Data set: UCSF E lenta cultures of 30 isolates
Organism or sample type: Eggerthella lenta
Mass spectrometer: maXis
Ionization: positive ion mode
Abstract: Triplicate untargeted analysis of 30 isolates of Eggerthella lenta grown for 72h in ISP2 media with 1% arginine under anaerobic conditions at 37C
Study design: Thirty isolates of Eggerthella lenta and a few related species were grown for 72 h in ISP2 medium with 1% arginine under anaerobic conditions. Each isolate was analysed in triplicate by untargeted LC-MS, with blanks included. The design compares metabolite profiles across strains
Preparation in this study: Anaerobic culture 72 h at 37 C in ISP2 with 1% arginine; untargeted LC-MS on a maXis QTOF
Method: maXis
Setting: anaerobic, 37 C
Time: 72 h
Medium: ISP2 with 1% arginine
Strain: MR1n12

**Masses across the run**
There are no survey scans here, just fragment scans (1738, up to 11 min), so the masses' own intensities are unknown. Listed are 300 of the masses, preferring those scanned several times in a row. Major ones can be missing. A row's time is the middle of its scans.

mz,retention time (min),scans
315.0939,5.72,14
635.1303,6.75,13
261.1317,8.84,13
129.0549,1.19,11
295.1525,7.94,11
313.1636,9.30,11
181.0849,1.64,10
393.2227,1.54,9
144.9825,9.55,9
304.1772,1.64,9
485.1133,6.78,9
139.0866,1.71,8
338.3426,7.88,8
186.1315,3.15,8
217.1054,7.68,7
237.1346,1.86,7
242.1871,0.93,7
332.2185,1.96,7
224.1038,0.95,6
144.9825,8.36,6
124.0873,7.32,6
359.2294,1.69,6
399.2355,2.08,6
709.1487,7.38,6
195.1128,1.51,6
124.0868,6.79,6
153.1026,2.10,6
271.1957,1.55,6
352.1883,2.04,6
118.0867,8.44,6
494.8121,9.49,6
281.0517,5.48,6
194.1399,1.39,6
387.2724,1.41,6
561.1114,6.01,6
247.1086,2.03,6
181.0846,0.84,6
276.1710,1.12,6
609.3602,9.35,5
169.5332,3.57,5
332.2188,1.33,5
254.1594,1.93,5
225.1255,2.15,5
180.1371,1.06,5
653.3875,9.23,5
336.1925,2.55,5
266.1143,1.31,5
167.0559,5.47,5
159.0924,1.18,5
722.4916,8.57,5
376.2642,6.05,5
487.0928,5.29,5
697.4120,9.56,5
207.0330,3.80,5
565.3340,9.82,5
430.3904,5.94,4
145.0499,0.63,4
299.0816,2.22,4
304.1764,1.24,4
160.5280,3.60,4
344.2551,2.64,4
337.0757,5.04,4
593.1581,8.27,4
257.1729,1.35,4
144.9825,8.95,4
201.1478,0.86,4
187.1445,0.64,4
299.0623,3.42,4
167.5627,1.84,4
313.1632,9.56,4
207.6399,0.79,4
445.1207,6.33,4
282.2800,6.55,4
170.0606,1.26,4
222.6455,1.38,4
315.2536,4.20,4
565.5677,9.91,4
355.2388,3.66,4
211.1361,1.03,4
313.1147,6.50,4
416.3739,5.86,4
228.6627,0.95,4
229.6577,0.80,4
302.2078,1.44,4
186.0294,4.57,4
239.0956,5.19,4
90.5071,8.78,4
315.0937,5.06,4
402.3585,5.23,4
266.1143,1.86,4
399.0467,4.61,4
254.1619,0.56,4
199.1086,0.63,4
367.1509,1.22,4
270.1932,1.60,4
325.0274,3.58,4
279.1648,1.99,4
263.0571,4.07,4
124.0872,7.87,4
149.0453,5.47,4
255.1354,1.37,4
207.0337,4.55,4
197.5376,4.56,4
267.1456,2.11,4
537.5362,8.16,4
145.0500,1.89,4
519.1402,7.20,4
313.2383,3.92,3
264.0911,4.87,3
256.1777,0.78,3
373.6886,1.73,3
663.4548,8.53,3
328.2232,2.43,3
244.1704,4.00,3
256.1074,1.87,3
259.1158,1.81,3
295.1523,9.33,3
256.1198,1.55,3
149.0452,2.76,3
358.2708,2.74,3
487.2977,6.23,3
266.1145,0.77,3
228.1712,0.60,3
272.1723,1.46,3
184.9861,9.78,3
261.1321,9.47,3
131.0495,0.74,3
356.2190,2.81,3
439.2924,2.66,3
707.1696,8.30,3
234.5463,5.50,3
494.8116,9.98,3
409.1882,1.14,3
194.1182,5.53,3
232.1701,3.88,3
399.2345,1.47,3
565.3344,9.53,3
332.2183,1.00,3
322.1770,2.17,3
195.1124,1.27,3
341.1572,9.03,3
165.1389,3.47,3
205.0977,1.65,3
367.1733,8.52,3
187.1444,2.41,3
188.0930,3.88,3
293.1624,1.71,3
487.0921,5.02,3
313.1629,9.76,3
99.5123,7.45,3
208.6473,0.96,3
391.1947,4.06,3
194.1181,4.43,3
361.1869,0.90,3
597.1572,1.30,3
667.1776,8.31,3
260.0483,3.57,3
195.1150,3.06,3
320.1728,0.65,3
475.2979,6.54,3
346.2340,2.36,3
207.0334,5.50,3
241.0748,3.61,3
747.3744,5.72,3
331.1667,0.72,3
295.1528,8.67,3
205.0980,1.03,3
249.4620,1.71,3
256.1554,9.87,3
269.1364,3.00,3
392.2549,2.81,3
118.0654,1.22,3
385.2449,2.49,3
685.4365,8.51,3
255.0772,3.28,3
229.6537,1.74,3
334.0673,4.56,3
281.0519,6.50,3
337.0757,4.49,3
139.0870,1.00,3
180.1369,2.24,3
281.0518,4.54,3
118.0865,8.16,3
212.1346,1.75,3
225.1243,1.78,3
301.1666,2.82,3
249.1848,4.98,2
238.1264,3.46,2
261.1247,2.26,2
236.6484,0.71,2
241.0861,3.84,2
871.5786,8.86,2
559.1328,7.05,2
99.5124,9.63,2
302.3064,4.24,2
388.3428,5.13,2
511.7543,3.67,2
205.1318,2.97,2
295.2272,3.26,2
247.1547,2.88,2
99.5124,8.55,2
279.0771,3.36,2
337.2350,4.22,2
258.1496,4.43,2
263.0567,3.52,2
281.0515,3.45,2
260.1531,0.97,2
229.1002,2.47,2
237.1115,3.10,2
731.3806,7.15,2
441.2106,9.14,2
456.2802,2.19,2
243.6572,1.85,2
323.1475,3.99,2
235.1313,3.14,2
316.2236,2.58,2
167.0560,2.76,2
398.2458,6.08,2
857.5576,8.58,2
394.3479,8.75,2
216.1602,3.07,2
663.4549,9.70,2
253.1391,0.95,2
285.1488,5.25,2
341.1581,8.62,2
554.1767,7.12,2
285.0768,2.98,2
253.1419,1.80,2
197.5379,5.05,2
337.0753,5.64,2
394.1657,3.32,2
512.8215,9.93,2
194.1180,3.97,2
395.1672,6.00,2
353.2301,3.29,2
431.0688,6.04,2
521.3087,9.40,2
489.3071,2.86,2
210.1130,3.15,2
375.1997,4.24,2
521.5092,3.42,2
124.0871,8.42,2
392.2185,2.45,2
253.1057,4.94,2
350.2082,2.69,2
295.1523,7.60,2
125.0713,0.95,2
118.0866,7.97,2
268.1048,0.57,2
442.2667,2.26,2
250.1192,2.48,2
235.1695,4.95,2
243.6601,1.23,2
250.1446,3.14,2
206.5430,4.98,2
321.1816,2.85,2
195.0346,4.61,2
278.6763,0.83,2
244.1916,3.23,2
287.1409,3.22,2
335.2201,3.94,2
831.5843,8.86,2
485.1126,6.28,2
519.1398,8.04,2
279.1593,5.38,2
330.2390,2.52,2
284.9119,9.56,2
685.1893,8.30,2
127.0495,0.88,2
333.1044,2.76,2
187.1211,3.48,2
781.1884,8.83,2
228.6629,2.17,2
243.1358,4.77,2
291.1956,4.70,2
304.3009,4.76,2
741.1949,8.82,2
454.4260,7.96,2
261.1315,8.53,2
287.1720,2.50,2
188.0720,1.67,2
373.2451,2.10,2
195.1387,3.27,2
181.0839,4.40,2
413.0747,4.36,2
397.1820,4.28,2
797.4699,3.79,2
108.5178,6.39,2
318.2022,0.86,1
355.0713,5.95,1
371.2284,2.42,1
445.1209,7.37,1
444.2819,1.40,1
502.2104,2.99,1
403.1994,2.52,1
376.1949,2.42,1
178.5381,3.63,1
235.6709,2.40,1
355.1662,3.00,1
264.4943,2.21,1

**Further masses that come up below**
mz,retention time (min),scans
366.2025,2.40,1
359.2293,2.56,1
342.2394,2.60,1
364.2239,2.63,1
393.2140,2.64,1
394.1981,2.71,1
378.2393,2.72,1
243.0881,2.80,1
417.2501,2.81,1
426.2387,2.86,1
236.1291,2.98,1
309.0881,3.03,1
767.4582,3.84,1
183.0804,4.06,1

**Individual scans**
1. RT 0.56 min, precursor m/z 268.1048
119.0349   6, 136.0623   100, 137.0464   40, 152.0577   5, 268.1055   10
Likely Adenosine, Nc1ncnc2c1ncn2C1OC(CO)C(O)C1O (C10H13N5O4, [M+H]+). Class: Purine nucleosides.
Structure candidates for C10H13N5O4 [M+H]+, most likely first:
- Adenosine, Nc1ncnc2c1ncn2C1OC(CO)C(O)C1O (0.84)
- other (0.16)
Peak assignments:
- 136.0623 = C5H6N5+ protonated adenine
- 137.0464 = C5H5N4O+ loss of C5H9NO3
- 152.0577 = C5H6N5O+ loss of C5H8O3
- 268.1055 = precursor

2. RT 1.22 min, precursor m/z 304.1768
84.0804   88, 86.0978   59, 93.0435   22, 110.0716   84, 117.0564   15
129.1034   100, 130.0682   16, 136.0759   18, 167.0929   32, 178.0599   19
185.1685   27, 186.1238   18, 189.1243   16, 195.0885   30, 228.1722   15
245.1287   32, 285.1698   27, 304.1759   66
Tentatively N=C(N)NCCCC1NC(=O)C(Cc2ccccc2)NC1=O or a related isomer (C15H21N5O2, [M+H]+). This scan alone may not settle the call.
Peak assignments:
- 84.0804 = C5H10N+
- 110.0716 = C5H8N3+ loss of C10H14N2O2
- 129.1034 = C6H13N2O+ loss of C9H9N3O
- 136.0759 = C8H10NO+ loss of C7H12N4O
- 167.0929 = C7H11N4O+ loss of C8H11NO
- 186.1238 = C8H16N3O2+ loss of C7H6N2
- 195.0885 = C8H11N4O2+ loss of C7H11N
- 245.1287 = C14H17N2O2+ loss of CH5N3
- 304.1759 = precursor

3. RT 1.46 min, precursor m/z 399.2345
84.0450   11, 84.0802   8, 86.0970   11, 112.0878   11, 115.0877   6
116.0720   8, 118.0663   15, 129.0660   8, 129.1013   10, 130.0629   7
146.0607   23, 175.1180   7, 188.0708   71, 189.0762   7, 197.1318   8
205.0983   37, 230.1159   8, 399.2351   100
Tentatively Pyroglutamylisoleucylarginine, CCC(C)C(NC(=O)C1CCC(=O)N1)C(=O)NC(CCCN=C(N)N)C(=O)O or a related isomer (C17H30N6O5, [M+H]+).
Peak assignments:
- 84.0450 = C4H6NO+
- 84.0802 = C5H10N+
- 86.0970 = C5H12N+
- 112.0878 = C5H10N3+
- 115.0877 = C5H11N2O+
- 118.0663 = C8H8N+
- 129.0660 = C5H9N2O2+
- 146.0607 = C9H8NO+
- 188.0708 = C11H10NO2+
- 205.0983 = C11H13N2O2+ loss of C6H18N4O3
- 399.2351 = precursor

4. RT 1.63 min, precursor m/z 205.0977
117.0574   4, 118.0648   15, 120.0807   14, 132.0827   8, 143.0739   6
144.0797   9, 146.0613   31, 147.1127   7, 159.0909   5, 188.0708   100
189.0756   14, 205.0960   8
Level 3: C11H12N2O2 | [M+H]+ | Tryptophan or isomer | NC(Cc1c[nH]c2ccccc12)C(=O)O Could also be O=C(O)CNCc1c[nH]c2ccccc12.
Peak assignments:
- 118.0648 = C8H8N+ loss of C3H5NO2
- 146.0613 = C9H8NO+ loss of C2H5NO
- 188.0708 = C11H10NO2+ loss of NH3
- 205.0960 = precursor

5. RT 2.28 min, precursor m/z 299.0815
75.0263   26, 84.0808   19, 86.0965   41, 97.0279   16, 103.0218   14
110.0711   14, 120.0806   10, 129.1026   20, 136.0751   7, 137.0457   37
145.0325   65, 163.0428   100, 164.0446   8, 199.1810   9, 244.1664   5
Likely 5'-Methylthioinosine, CSCC1OC(n2cnc3c(=O)[nH]cnc32)C(O)C1O (C11H14N4O4S, [M+H]+).
Structure candidates for C11H14N4O4S [M+H]+, most likely first:
- 5'-Methylthioinosine, CSCC1OC(n2cnc3c(=O)[nH]cnc32)C(O)C1O (0.75)
- other (0.25)
Peak assignments:
- 75.0263 = C3H7S+
- 84.0808 = C5H10N+
- 86.0965 = C5H12N+
- 97.0279 = C5H5O2+
- 103.0218 = C4H7OS+ loss of C7H8N4O3
- 110.0711 = C5H8N3+ loss of C6H7NO4S
- 120.0806 = C8H10N+ loss of C3H5N3O4S
- 136.0751 = C8H10NO+ loss of C3H5N3O3S
- 137.0457 = C5H5N4O+ loss of C6H10O3S
- 145.0325 = C6H9O2S+ loss of C5H6N4O2
- 163.0428 = C6H11O3S+ loss of C5H4N4O

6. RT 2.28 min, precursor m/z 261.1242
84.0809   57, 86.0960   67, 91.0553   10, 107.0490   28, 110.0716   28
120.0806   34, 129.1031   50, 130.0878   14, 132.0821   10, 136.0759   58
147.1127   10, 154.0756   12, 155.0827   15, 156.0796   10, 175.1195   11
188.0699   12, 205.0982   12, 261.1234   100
Tentatively cyclo(tyrosyl-prolyl), O=C1NC(Cc2ccc(O)cc2)C(=O)N2CCCC12 or a related isomer (C14H16N2O3, [M+H]+). Class: Carboxylic acids and derivatives.
Peak assignments:
- 84.0809 = C5H10N+ loss of C9H7NO3
- 86.0960 = C5H12N+ loss of C9H5NO3
- 91.0553 = C7H7+ loss of C7H10N2O3
- 107.0490 = C7H7O+ loss of C7H10N2O2
- 120.0806 = C8H10N+ loss of C6H7NO3
- 129.1031 = C6H13N2O+ loss of C8H4O2
- 136.0759 = C8H10NO+ loss of C6H7NO2
- 155.0827 = C7H11N2O2+ loss of C7H6O
- 188.0699 = C11H10NO2+ loss of C3H7NO
- 205.0982 = C11H13N2O2+ loss of C3H4O
- 261.1234 = precursor

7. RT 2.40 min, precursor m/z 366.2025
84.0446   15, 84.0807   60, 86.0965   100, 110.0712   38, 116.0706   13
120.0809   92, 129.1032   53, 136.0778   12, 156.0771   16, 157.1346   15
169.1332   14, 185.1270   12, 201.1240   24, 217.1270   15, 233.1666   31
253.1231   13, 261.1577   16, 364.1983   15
Tentatively Leu-Phe-Ser, CC(C)CC(N)C(=O)NC(Cc1ccccc1)C(=O)NC(CO)C(=O)O or a related isomer (C18H27N3O5, [M+H]+).
Peak assignments:
- 84.0446 = C4H6NO+
- 84.0807 = C5H10N+
- 86.0965 = C5H12N+
- 110.0712 = C5H8N3+
- 116.0706 = C5H10NO2+
- 120.0809 = C8H10N+
- 129.1032 = C6H13N2O+
- 156.0771 = C6H10N3O2+
- 157.1346 = C8H17N2O+
- 169.1332 = C9H17N2O+ loss of C9H11NO4
- 201.1240 = C9H17N2O3+ loss of C9H11NO2
- 233.1666 = C14H21N2O+ loss of C4H7NO4
- 253.1231 = C17H17O2+

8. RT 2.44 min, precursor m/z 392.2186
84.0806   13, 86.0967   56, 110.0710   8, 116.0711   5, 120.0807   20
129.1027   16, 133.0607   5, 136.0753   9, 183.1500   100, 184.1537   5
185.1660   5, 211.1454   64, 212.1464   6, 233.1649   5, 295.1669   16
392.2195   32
Tentatively Pro-Leu-Tyr, CC(C)CC(NC(=O)C1CCCN1)C(=O)NC(Cc1ccc(O)cc1)C(=O)O or a related isomer (C20H29N3O5, [M+H]+).
Structure candidates for C20H29N3O5 [M+H]+, most likely first:
- Pro-Leu-Tyr, CC(C)CC(NC(=O)C1CCCN1)C(=O)NC(Cc1ccc(O)cc1)C(=O)O (0.13)
- Pro-Ile-Tyr, CCC(C)C(NC(=O)C1CCCN1)C(=O)NC(Cc1ccc(O)cc1)C(=O)O (0.07)
- other (0.80)
Peak assignments:
- 84.0806 = C5H10N+
- 86.0967 = C5H12N+
- 110.0710 = C5H8N3+
- 116.0711 = C5H10NO2+
- 120.0807 = C8H10N+
- 129.1027 = C6H13N2O+
- 133.0607 = C4H9N2O3+
- 136.0753 = C8H10NO+
- 183.1500 = C10H19N2O+
- 185.1660 = C10H21N2O+
- 211.1454 = C11H19N2O2+ loss of C9H11NO3
- 233.1649 = C14H21N2O+ loss of C6H9NO4
- 295.1669 = C15H23N2O4+ loss of C5H7NO
- 392.2195 = precursor

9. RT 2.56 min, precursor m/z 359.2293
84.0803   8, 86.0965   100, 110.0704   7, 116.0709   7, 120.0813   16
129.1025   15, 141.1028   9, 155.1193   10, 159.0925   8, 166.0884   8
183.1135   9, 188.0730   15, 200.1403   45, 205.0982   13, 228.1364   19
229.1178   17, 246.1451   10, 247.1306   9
Tentatively Leu-Asn-Ile, CCC(C)C(NC(=O)C(CC(N)=O)NC(=O)C(N)CC(C)C)C(=O)O or a related isomer (C16H30N4O5, [M+H]+).
Peak assignments:
- 84.0803 = C5H10N+
- 86.0965 = C5H12N+
- 116.0709 = C5H10NO2+
- 120.0813 = C8H10N+
- 129.1025 = C6H13N2O+
- 141.1028 = C7H13N2O+
- 159.0925 = C10H11N2+
- 183.1135 = C9H15N2O2+ loss of C7H16N2O3
- 200.1403 = C9H18N3O2+ loss of C7H13NO3
- 229.1178 = C10H17N2O4+ loss of C6H14N2O
- 246.1451 = C10H20N3O4+ loss of C6H11NO
- 247.1306 = C10H19N2O5+ loss of C6H12N2

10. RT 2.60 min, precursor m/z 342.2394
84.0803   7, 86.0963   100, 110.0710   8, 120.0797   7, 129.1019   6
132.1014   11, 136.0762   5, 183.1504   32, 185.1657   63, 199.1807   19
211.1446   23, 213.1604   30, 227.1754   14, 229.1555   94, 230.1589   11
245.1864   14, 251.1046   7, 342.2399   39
Tentatively diprotin A, CCC(C)C(N)C(=O)N1CCCC1C(=O)NC(C(=O)O)C(C)CC or a related isomer (C17H31N3O4, [M+H]+).
Structure candidates for C17H31N3O4 [M+H]+, most likely first:
- diprotin A, CCC(C)C(N)C(=O)N1CCCC1C(=O)NC(C(=O)O)C(C)CC (0.15)
- other (0.85)
Peak assignments:
- 84.0803 = C5H10N+
- 86.0963 = C5H12N+
- 110.0710 = C5H8N3+
- 129.1019 = C6H13N2O+
- 132.1014 = C6H14NO2+
- 136.0762 = C8H10NO+
- 183.1504 = C10H19N2O+ loss of C7H13NO3
- 185.1657 = C10H21N2O+ loss of C7H11NO3
- 199.1807 = C11H23N2O+ loss of C6H9NO3
- 211.1446 = C11H19N2O2+ loss of C6H13NO2
- 213.1604 = C11H21N2O2+ loss of C6H11NO2
- 227.1754 = C12H23N2O2+ loss of C5H9NO2
- 229.1555 = C11H21N2O3+ loss of C6H11NO
- 245.1864 = C12H25N2O3+ loss of C5H7NO
- 342.2399 = precursor

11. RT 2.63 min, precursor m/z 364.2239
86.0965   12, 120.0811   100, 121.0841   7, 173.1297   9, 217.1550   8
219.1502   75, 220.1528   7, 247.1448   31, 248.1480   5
Appears at about the same time as scan 10, and the two masses fit one molecule, C17H31N3O4, as [M+H]+ there and [M+Na]+ here. Going by this scan only: Tentatively Val-Phe-Val, CC(C)C(N)C(=O)NC(Cc1ccccc1)C(=O)NC(C(=O)O)C(C)C or a related isomer (C19H29N3O4, [M+H]+).
Peak assignments:
- 86.0965 = C5H12N+
- 120.0811 = C8H10N+
- 173.1297 = C8H17N2O2+ loss of C11H13NO2
- 217.1550 = C10H21N2O3+ loss of C9H9NO
- 219.1502 = C13H19N2O+ loss of C6H11NO3
- 247.1448 = C14H19N2O2+ loss of C5H11NO2

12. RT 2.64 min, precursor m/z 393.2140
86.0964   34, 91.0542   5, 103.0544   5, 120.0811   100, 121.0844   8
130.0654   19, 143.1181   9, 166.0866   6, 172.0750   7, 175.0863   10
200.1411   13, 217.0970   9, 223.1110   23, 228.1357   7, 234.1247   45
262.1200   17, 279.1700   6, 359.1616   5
Tentatively Asn-Phe-Leu, CC(C)CC(NC(=O)C(Cc1ccccc1)NC(=O)C(N)CC(N)=O)C(=O)O or a related isomer (C19H28N4O5, [M+H]+).
Structure candidates for C19H28N4O5 [M+H]+, most likely first:
- Asn-Phe-Leu, CC(C)CC(NC(=O)C(Cc1ccccc1)NC(=O)C(N)CC(N)=O)C(=O)O (0.32)
- Asn-Phe-Ile, CCC(C)C(NC(=O)C(Cc1ccccc1)NC(=O)C(N)CC(N)=O)C(=O)O (0.09)
- other (0.59)
Peak assignments:
- 86.0964 = C5H12N+
- 91.0542 = C7H7+
- 103.0544 = C8H7+
- 120.0811 = C8H10N+
- 130.0654 = C9H8N+
- 143.1181 = C7H15N2O+
- 166.0866 = C9H12NO2+
- 175.0863 = C10H11N2O+
- 217.0970 = C12H13N2O2+ loss of C7H16N2O3
- 223.1110 = C16H15O+
- 228.1357 = C10H18N3O3+ loss of C9H11NO2
- 234.1247 = C12H16N3O2+ loss of C7H13NO3
- 262.1200 = C13H16N3O3+ loss of C6H13NO2
- 279.1700 = C15H23N2O3+ loss of C4H6N2O2

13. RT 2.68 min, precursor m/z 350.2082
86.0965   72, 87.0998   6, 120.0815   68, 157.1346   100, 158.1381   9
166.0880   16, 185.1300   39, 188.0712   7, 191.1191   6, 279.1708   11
Tentatively Ala-Leu-Phe, CC(C)CC(NC(=O)C(C)N)C(=O)NC(Cc1ccccc1)C(=O)O or a related isomer (C18H27N3O4, [M+H]+).
Structure candidates for C18H27N3O4 [M+H]+, most likely first:
- Ala-Leu-Phe, CC(C)CC(NC(=O)C(C)N)C(=O)NC(Cc1ccccc1)C(=O)O (0.40)
- Ala-Ile-Phe, CCC(C)C(NC(=O)C(C)N)C(=O)NC(Cc1ccccc1)C(=O)O (0.04)
- Ala-Phe-Leu, CC(C)CC(NC(=O)C(Cc1ccccc1)NC(=O)C(C)N)C(=O)O (0.03)
- other (0.53)
Peak assignments:
- 86.0965 = C5H12N+
- 120.0815 = C8H10N+
- 157.1346 = C8H17N2O+ loss of C10H11NO3
- 188.0712 = C11H10NO2+ loss of C7H18N2O2
- 191.1191 = C11H15N2O+ loss of C7H13NO3
- 279.1708 = C15H23N2O3+ loss of C3H5NO

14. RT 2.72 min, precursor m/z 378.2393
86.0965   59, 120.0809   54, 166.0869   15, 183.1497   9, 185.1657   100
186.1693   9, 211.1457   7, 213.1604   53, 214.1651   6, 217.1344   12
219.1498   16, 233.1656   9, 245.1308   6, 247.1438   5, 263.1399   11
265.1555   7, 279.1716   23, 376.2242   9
Tentatively Val-Leu-Phe, CC(C)CC(NC(=O)C(N)C(C)C)C(=O)NC(Cc1ccccc1)C(=O)O or a related isomer (C20H31N3O4, [M+H]+).
Peak assignments:
- 86.0965 = C5H12N+
- 120.0809 = C8H10N+
- 166.0869 = C9H12NO2+
- 183.1497 = C10H19N2O+ loss of C10H13NO3
- 185.1657 = C10H21N2O+ loss of C10H11NO3
- 211.1457 = C11H19N2O2+ loss of C9H13NO2
- 213.1604 = C11H21N2O2+ loss of C9H11NO2
- 217.1344 = C13H17N2O+ loss of C7H15NO3
- 219.1498 = C13H19N2O+ loss of C7H13NO3
- 233.1656 = C14H21N2O+ loss of C6H11NO3
- 247.1438 = C14H19N2O2+ loss of C6H13NO2
- 263.1399 = C14H19N2O3+ loss of C6H13NO
- 265.1555 = C14H21N2O3+ loss of C6H11NO
- 279.1716 = C15H23N2O3+ loss of C5H9NO

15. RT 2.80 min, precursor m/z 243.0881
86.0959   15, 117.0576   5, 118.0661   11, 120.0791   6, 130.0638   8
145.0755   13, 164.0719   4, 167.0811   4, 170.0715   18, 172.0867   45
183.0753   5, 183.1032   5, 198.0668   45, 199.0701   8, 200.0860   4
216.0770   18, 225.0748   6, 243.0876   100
[M+H]+ of C12H10N4O2; best candidate, uncertain: lumichrome, Cc1cc2nc3[nH]c(=O)[nH]c(=O)c3nc2cc1C.
Structure candidates for C12H10N4O2 [M+H]+, most likely first:
- lumichrome, Cc1cc2nc3[nH]c(=O)[nH]c(=O)c3nc2cc1C (0.61)
- other (0.39)
Peak assignments:
- 117.0576 = C8H7N+•
- 118.0661 = C8H8N+ loss of C4H3N3O2
- 145.0755 = C9H9N2+ loss of C3H2N2O2
- 170.0715 = C10H8N3+ loss of C2H3NO2
- 172.0867 = C10H10N3+ loss of C2HNO2
- 198.0668 = C11H8N3O+ loss of CH3NO
- 216.0770 = C11H10N3O2+ loss of HCN
- 243.0876 = precursor

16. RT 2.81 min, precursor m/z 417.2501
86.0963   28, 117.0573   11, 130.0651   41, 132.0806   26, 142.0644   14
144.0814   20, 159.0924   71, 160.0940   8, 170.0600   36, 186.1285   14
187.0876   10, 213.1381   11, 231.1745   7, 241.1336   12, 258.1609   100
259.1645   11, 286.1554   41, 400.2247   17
Tentatively CCC(C)C(NC(=O)C(NC(=O)C(N)Cc1c[nH]c2ccccc12)C(C)C)C(=O)O or a related isomer (C22H32N4O4, [M+H]+).
Structure candidates for C22H32N4O4 [M+H]+, most likely first:
- CCC(C)C(NC(=O)C(NC(=O)C(N)Cc1c[nH]c2ccccc12)C(C)C)C(=O)O (0.37)
- CC(C)CC(NC(=O)C(NC(=O)C(N)Cc1c[nH]c2ccccc12)C(C)C)C(=O)O (0.17)
- other (0.46)
Peak assignments:
- 86.0963 = C5H12N+
- 117.0573 = C8H7N+•
- 130.0651 = C9H8N+
- 132.0806 = C9H10N+
- 142.0644 = C10H8N+
- 144.0814 = C10H10N+
- 159.0924 = C10H11N2+
- 170.0600 = C11H8NO+
- 186.1285 = C13H16N+
- 187.0876 = C11H11N2O+
- 213.1381 = C14H17N2+
- 231.1745 = C16H23O+ loss of C6H10N4O3
- 241.1336 = C15H17N2O+ loss of C7H16N2O3
- 258.1609 = C15H20N3O+ loss of C7H13NO3
- 286.1554 = C16H20N3O2+ loss of C6H13NO2
- 400.2247 = C22H30N3O4+ loss of NH3

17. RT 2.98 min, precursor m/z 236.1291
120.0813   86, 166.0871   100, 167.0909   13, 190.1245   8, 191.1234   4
C13H17NO3, seen as [M+H]+. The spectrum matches Phe-C4:0, CCCC(=O)NC(Cc1ccccc1)C(=O)O (MSI level 2).
Peak assignments:
- 120.0813 = C8H10N+ phenylalanine immonium
- 166.0871 = C9H12NO2+ loss of C4H6O

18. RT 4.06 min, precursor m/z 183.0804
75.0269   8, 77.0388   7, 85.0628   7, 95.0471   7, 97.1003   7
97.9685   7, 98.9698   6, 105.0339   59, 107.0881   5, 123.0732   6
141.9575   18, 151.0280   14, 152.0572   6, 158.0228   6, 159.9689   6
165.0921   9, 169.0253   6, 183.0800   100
[M+H]+ of C13H10O; best candidate, uncertain: Benzophenone, O=C(c1ccccc1)c1ccccc1.

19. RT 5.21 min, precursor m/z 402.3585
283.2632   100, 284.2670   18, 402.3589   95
Likely 2-hexadecanoyloxyethyl-bis(2-hydroxyethyl)-methylazanium, CCCCCCCCCCCCCCCC(=O)OCC[N+](C)(CCO)CCO or a close isomer (C23H48NO4, [M]+).
Peak assignments:
- 283.2632 = C18H35O2+ loss of C5H13NO2
- 402.3589 = precursor

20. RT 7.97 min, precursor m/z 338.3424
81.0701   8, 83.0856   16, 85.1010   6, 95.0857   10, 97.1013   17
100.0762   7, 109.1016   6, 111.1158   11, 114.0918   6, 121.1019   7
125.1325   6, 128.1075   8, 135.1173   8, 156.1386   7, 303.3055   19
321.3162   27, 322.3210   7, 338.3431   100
FA 22:1 amide, C22H43NO, [M+H]+ (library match). Double-bond position and branching are not determined.
Peak assignments:
- 81.0701 = C6H9+
- 83.0856 = C6H11+
- 85.1010 = C6H13+
- 95.0857 = C7H11+
- 97.1013 = C7H13+
- 100.0762 = C5H10NO+
- 109.1016 = C8H13+
- 114.0918 = C6H12NO+
- 121.1019 = C9H13+
- 125.1325 = C9H17+
- 128.1075 = C7H14NO+
- 135.1173 = C10H15+
- 156.1386 = C9H18NO+ loss of C13H26
- 303.3055 = C22H39+ loss of H2O + NH3
- 321.3162 = C22H41O+ loss of NH3
- 338.3431 = precursor

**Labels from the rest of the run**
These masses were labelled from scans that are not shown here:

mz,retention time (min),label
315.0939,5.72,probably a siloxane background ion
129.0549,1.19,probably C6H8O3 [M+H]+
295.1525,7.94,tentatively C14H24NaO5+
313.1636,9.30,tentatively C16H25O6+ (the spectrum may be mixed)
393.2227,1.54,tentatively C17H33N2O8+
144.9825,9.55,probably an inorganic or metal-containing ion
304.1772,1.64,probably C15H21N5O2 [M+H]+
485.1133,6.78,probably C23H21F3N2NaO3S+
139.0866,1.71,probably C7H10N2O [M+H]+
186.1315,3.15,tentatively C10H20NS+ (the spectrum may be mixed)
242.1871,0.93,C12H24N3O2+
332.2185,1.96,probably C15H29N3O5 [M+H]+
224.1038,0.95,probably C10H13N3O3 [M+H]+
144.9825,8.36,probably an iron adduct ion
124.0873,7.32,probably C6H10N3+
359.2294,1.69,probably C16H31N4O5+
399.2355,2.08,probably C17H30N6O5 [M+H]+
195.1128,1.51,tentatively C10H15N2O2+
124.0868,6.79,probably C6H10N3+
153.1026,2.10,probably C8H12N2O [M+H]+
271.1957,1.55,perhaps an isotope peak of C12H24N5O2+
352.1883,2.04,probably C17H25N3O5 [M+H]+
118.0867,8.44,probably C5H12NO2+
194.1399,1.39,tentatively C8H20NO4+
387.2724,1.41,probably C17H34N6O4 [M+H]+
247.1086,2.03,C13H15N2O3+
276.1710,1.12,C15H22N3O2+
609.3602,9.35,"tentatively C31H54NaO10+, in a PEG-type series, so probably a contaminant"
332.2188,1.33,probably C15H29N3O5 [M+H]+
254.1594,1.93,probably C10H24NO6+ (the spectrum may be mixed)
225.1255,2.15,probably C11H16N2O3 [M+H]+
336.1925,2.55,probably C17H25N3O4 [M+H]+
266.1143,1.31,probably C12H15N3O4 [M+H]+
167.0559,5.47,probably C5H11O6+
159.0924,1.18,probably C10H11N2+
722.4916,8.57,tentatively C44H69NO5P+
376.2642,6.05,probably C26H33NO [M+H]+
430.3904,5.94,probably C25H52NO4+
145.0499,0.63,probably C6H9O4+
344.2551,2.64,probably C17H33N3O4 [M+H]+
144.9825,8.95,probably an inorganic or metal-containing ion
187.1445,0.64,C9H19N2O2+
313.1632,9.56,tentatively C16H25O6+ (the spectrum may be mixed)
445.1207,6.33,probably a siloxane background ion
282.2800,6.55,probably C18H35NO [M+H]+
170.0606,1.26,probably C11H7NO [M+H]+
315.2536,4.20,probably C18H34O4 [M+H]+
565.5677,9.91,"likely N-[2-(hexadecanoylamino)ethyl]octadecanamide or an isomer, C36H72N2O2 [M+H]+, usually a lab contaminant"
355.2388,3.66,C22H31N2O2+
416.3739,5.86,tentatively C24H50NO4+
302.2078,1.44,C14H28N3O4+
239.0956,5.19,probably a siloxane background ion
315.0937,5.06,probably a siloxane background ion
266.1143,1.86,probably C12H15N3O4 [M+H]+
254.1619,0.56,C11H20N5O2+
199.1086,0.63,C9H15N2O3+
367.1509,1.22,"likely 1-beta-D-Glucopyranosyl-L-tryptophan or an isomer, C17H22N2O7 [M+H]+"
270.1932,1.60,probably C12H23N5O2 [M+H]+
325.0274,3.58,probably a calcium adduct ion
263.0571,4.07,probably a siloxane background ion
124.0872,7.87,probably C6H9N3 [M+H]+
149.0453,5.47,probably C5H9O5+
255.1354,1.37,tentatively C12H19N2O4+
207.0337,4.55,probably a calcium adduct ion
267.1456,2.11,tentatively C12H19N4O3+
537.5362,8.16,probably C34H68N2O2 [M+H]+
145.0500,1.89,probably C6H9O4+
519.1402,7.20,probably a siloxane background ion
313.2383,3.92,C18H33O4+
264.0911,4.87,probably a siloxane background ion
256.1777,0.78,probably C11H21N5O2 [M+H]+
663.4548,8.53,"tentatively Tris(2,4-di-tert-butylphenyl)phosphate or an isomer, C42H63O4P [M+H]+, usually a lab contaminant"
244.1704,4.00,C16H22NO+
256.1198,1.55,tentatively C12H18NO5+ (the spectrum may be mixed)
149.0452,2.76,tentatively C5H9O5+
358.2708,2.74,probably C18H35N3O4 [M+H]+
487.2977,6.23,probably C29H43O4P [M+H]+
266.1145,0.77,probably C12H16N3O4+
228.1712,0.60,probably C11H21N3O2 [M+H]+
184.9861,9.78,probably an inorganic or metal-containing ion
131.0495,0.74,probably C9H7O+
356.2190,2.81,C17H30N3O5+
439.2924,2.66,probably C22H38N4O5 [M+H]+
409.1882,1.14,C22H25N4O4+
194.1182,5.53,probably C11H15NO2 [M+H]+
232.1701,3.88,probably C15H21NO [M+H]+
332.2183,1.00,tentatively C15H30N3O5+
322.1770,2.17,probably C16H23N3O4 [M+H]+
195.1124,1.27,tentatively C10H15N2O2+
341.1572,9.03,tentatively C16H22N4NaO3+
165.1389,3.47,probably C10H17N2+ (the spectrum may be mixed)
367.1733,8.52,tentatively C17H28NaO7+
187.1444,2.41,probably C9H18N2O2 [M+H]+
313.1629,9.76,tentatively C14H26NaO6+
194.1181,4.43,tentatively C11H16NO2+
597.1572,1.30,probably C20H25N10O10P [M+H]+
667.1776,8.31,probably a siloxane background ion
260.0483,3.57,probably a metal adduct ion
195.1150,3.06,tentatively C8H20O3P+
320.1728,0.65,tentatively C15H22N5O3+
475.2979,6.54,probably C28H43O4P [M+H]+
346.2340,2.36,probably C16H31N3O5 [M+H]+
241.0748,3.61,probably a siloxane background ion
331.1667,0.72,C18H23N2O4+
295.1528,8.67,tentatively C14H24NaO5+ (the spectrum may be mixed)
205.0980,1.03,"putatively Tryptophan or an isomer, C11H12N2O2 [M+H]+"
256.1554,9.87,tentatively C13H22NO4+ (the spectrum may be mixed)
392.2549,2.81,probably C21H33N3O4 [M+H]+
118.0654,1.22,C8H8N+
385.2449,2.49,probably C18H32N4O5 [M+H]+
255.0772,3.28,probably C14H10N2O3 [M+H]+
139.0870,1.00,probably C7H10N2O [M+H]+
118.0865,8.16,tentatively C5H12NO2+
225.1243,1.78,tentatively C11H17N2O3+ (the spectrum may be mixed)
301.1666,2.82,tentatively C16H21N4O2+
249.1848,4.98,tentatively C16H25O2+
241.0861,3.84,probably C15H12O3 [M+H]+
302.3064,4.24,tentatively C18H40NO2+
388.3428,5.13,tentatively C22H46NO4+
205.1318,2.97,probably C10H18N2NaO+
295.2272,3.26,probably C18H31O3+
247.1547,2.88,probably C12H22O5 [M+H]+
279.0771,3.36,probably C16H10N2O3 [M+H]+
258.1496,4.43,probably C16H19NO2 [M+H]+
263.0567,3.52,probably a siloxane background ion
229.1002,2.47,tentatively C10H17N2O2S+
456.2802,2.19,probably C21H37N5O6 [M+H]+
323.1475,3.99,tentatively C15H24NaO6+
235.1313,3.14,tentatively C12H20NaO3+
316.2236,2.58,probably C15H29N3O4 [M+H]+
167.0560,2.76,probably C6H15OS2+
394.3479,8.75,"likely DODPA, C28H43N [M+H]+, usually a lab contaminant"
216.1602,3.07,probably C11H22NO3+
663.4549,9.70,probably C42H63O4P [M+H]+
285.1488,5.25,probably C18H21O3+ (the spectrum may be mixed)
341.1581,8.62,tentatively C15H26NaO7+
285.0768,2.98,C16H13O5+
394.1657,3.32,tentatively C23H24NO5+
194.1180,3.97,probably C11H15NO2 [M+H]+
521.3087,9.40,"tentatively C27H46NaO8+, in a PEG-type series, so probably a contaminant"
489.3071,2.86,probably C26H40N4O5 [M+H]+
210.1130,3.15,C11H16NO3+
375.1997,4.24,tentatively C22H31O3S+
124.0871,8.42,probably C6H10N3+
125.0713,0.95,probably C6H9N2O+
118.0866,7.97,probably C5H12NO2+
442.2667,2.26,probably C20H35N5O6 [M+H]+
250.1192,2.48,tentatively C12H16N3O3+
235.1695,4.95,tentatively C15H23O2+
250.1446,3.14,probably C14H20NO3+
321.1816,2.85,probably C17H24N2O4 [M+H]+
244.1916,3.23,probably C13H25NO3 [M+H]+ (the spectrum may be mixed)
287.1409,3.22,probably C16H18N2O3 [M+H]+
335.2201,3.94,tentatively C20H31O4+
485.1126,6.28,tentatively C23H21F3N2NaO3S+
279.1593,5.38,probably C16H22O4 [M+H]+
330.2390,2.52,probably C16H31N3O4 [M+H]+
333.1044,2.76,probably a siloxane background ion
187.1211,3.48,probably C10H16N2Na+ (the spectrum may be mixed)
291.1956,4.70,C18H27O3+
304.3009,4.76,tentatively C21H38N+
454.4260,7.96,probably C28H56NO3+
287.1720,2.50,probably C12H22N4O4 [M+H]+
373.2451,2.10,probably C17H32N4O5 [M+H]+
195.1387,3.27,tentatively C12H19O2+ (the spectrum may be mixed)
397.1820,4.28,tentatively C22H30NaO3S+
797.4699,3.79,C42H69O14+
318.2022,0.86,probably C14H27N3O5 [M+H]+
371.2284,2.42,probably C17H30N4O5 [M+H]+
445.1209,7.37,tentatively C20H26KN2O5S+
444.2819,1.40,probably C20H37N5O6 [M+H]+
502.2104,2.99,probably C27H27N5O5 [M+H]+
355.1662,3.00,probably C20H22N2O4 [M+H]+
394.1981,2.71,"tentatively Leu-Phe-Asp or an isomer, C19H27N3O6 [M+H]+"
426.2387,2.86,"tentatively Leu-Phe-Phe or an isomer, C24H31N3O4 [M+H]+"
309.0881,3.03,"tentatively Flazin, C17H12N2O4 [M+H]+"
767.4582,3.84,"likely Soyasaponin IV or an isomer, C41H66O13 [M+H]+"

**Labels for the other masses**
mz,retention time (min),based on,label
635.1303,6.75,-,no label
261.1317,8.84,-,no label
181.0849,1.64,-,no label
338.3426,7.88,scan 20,"putatively FA 22:1 amide, C22H43NO [M+H]+, usually a lab contaminant"
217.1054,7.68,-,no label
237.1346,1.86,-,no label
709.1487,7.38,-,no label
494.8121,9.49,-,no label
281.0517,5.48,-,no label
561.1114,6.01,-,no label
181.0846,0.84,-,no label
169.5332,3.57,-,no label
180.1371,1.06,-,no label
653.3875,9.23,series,"probably a PEG-type polymer or detergent, one of a series with steps of C2H4O"
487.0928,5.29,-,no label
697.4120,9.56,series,"probably a PEG-type polymer or detergent, one of a series with steps of C2H4O"
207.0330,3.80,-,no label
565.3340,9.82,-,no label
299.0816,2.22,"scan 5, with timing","likely 5'-Methylthioinosine, C11H14N4O4S [M+H]+, though it may just be [M+K]+ of the molecule that gives 261.1247 (tentatively cyclo(tyrosyl-prolyl) or an isomer)"
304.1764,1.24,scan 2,"tentatively N=C(N)NCCCC1NC(=O)C(Cc2ccccc2)NC1=O or an isomer, C15H21N5O2 [M+H]+"
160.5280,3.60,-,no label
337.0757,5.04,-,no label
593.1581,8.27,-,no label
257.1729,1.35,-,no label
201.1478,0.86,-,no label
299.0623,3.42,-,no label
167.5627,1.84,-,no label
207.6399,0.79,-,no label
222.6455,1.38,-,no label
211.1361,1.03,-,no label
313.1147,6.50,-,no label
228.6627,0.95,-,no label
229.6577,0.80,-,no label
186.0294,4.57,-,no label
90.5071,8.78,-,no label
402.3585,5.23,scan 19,"likely 2-hexadecanoyloxyethyl-bis(2-hydroxyethyl)-methylazanium or an isomer, C23H48NO4 [M]+, usually a lab contaminant"
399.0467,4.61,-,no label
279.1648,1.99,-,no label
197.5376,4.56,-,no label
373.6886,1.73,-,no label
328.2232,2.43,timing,probably [M+H-H2O]+ of the molecule that gives 346.2340 (C16H31N3O5)
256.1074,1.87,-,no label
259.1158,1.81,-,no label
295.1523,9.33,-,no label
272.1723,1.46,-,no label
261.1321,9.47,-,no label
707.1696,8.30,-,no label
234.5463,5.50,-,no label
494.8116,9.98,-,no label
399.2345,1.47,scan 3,"tentatively Pyroglutamylisoleucylarginine or an isomer, C17H30N6O5 [M+H]+"
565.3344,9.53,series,"probably a PEG-type polymer or detergent, one of a series with steps of C2H4O"
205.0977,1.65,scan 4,"tentatively Tryptophan or an isomer, C11H12N2O2 [M+H]+"
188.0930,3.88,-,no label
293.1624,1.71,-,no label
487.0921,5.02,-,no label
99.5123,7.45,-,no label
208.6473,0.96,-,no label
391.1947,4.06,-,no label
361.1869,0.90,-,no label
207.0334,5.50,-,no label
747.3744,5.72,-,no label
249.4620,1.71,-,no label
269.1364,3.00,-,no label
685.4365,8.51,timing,"probably [M+Na]+ of the molecule that gives 663.4548 (tentatively Tris(2,4-di-tert-butylphenyl)phosphate or an isomer), usually a lab contaminant"
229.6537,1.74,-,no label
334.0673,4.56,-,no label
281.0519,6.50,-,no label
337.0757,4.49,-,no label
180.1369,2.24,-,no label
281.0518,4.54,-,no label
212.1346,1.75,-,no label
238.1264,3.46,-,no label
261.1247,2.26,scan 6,"tentatively cyclo(tyrosyl-prolyl) or an isomer, C14H16N2O3 [M+H]+"
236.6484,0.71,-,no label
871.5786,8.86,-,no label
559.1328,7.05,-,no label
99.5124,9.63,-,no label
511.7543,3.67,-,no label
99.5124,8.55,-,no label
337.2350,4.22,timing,probably [M+Na]+ of the molecule that gives 315.2536 (C18H34O4)
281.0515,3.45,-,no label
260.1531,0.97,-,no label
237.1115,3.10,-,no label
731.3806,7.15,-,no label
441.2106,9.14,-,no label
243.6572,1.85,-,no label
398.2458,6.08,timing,probably [M+Na]+ of the molecule that gives 376.2642 (C26H33NO)
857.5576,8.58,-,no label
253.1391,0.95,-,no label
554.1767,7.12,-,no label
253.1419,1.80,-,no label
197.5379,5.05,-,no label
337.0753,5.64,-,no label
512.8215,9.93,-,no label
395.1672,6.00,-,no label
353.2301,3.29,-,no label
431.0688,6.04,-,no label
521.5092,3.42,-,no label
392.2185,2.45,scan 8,"tentatively Pro-Leu-Tyr or an isomer, C20H29N3O5 [M+H]+"
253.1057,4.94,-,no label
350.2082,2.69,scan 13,"tentatively Ala-Leu-Phe or an isomer, C18H27N3O4 [M+H]+"
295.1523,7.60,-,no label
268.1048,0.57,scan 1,"likely Adenosine, C10H13N5O4 [M+H]+"
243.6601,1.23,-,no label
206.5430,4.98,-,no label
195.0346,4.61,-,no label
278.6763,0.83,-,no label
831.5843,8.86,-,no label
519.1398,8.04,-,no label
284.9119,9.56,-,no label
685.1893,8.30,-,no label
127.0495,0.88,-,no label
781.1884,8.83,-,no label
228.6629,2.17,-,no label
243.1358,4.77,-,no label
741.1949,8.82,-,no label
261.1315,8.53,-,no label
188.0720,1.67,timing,probably [M+H-NH3]+ of the molecule that gives 205.0977 (tentatively Tryptophan or an isomer)
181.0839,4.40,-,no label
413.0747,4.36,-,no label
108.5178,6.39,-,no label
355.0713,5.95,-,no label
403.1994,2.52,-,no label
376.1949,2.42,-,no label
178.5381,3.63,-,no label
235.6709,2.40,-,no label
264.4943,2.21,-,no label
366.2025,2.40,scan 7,"tentatively Leu-Phe-Ser or an isomer, C18H27N3O5 [M+H]+"
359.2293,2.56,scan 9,"tentatively Leu-Asn-Ile or an isomer, C16H30N4O5 [M+H]+"
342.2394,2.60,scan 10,"tentatively diprotin A or an isomer, C17H31N3O4 [M+H]+"
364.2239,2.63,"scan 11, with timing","tentatively Val-Phe-Val or an isomer, C19H29N3O4 [M+H]+, though it may just be [M+Na]+ of the molecule that gives 342.2394 (tentatively diprotin A or an isomer)"
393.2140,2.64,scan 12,"tentatively Asn-Phe-Leu or an isomer, C19H28N4O5 [M+H]+"
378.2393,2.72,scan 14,"tentatively Val-Leu-Phe or an isomer, C20H31N3O4 [M+H]+"
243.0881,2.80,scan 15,"tentatively lumichrome, C12H10N4O2 [M+H]+"
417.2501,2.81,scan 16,"tentatively CCC(C)C(NC(=O)C(NC(=O)C(N)Cc1c[nH]c2ccccc12)C(C)C)C(=O)O or an isomer, C22H32N4O4 [M+H]+"
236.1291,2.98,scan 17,"putatively Phe-C4:0, C13H17NO3 [M+H]+"
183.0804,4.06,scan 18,"tentatively Benzophenone, C13H10O [M+H]+, usually a lab contaminant"

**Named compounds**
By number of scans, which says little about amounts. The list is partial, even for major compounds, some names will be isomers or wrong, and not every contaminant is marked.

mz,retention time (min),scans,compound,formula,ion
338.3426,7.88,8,"putatively FA 22:1 amide, usually a lab contaminant",C22H43NO,[M+H]+
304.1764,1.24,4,tentatively N=C(N)NCCCC1NC(=O)C(Cc2ccccc2)NC1=O or an isomer,C15H21N5O2,[M+H]+
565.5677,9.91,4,"likely N-[2-(hexadecanoylamino)ethyl]octadecanamide or an isomer, usually a lab contaminant",C36H72N2O2,[M+H]+
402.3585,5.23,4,"likely 2-hexadecanoyloxyethyl-bis(2-hydroxyethyl)-methylazanium or an isomer, usually a lab contaminant",C23H48NO4,[M]+
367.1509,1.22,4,likely 1-beta-D-Glucopyranosyl-L-tryptophan or an isomer,C17H22N2O7,[M+H]+
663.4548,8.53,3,"tentatively Tris(2,4-di-tert-butylphenyl)phosphate or an isomer, usually a lab contaminant",C42H63O4P,[M+H]+
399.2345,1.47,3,tentatively Pyroglutamylisoleucylarginine or an isomer,C17H30N6O5,[M+H]+
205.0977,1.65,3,tentatively Tryptophan or an isomer,C11H12N2O2,[M+H]+
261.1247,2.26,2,tentatively cyclo(tyrosyl-prolyl) or an isomer,C14H16N2O3,[M+H]+
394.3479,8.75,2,"likely DODPA, usually a lab contaminant",C28H43N,[M+H]+
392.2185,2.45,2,tentatively Pro-Leu-Tyr or an isomer,C20H29N3O5,[M+H]+
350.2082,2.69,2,tentatively Ala-Leu-Phe or an isomer,C18H27N3O4,[M+H]+
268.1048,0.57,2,likely Adenosine,C10H13N5O4,[M+H]+
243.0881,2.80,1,tentatively lumichrome,C12H10N4O2,[M+H]+
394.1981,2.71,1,tentatively Leu-Phe-Asp or an isomer,C19H27N3O6,[M+H]+
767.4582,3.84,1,likely Soyasaponin IV or an isomer,C41H66O13,[M+H]+
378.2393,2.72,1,tentatively Val-Leu-Phe or an isomer,C20H31N3O4,[M+H]+
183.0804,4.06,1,"tentatively Benzophenone, usually a lab contaminant",C13H10O,[M+H]+
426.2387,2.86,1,tentatively Leu-Phe-Phe or an isomer,C24H31N3O4,[M+H]+
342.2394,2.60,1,tentatively diprotin A or an isomer,C17H31N3O4,[M+H]+
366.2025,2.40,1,tentatively Leu-Phe-Ser or an isomer,C18H27N3O5,[M+H]+
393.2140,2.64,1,tentatively Asn-Phe-Leu or an isomer,C19H28N4O5,[M+H]+
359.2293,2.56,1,tentatively Leu-Asn-Ile or an isomer,C16H30N4O5,[M+H]+
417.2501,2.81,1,tentatively CCC(C)C(NC(=O)C(NC(=O)C(N)Cc1c[nH]c2ccccc12)C(C)C)C(=O)O or an isomer,C22H32N4O4,[M+H]+
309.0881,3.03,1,tentatively Flazin,C17H12N2O4,[M+H]+
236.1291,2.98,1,putatively Phe-C4:0,C13H17NO3,[M+H]+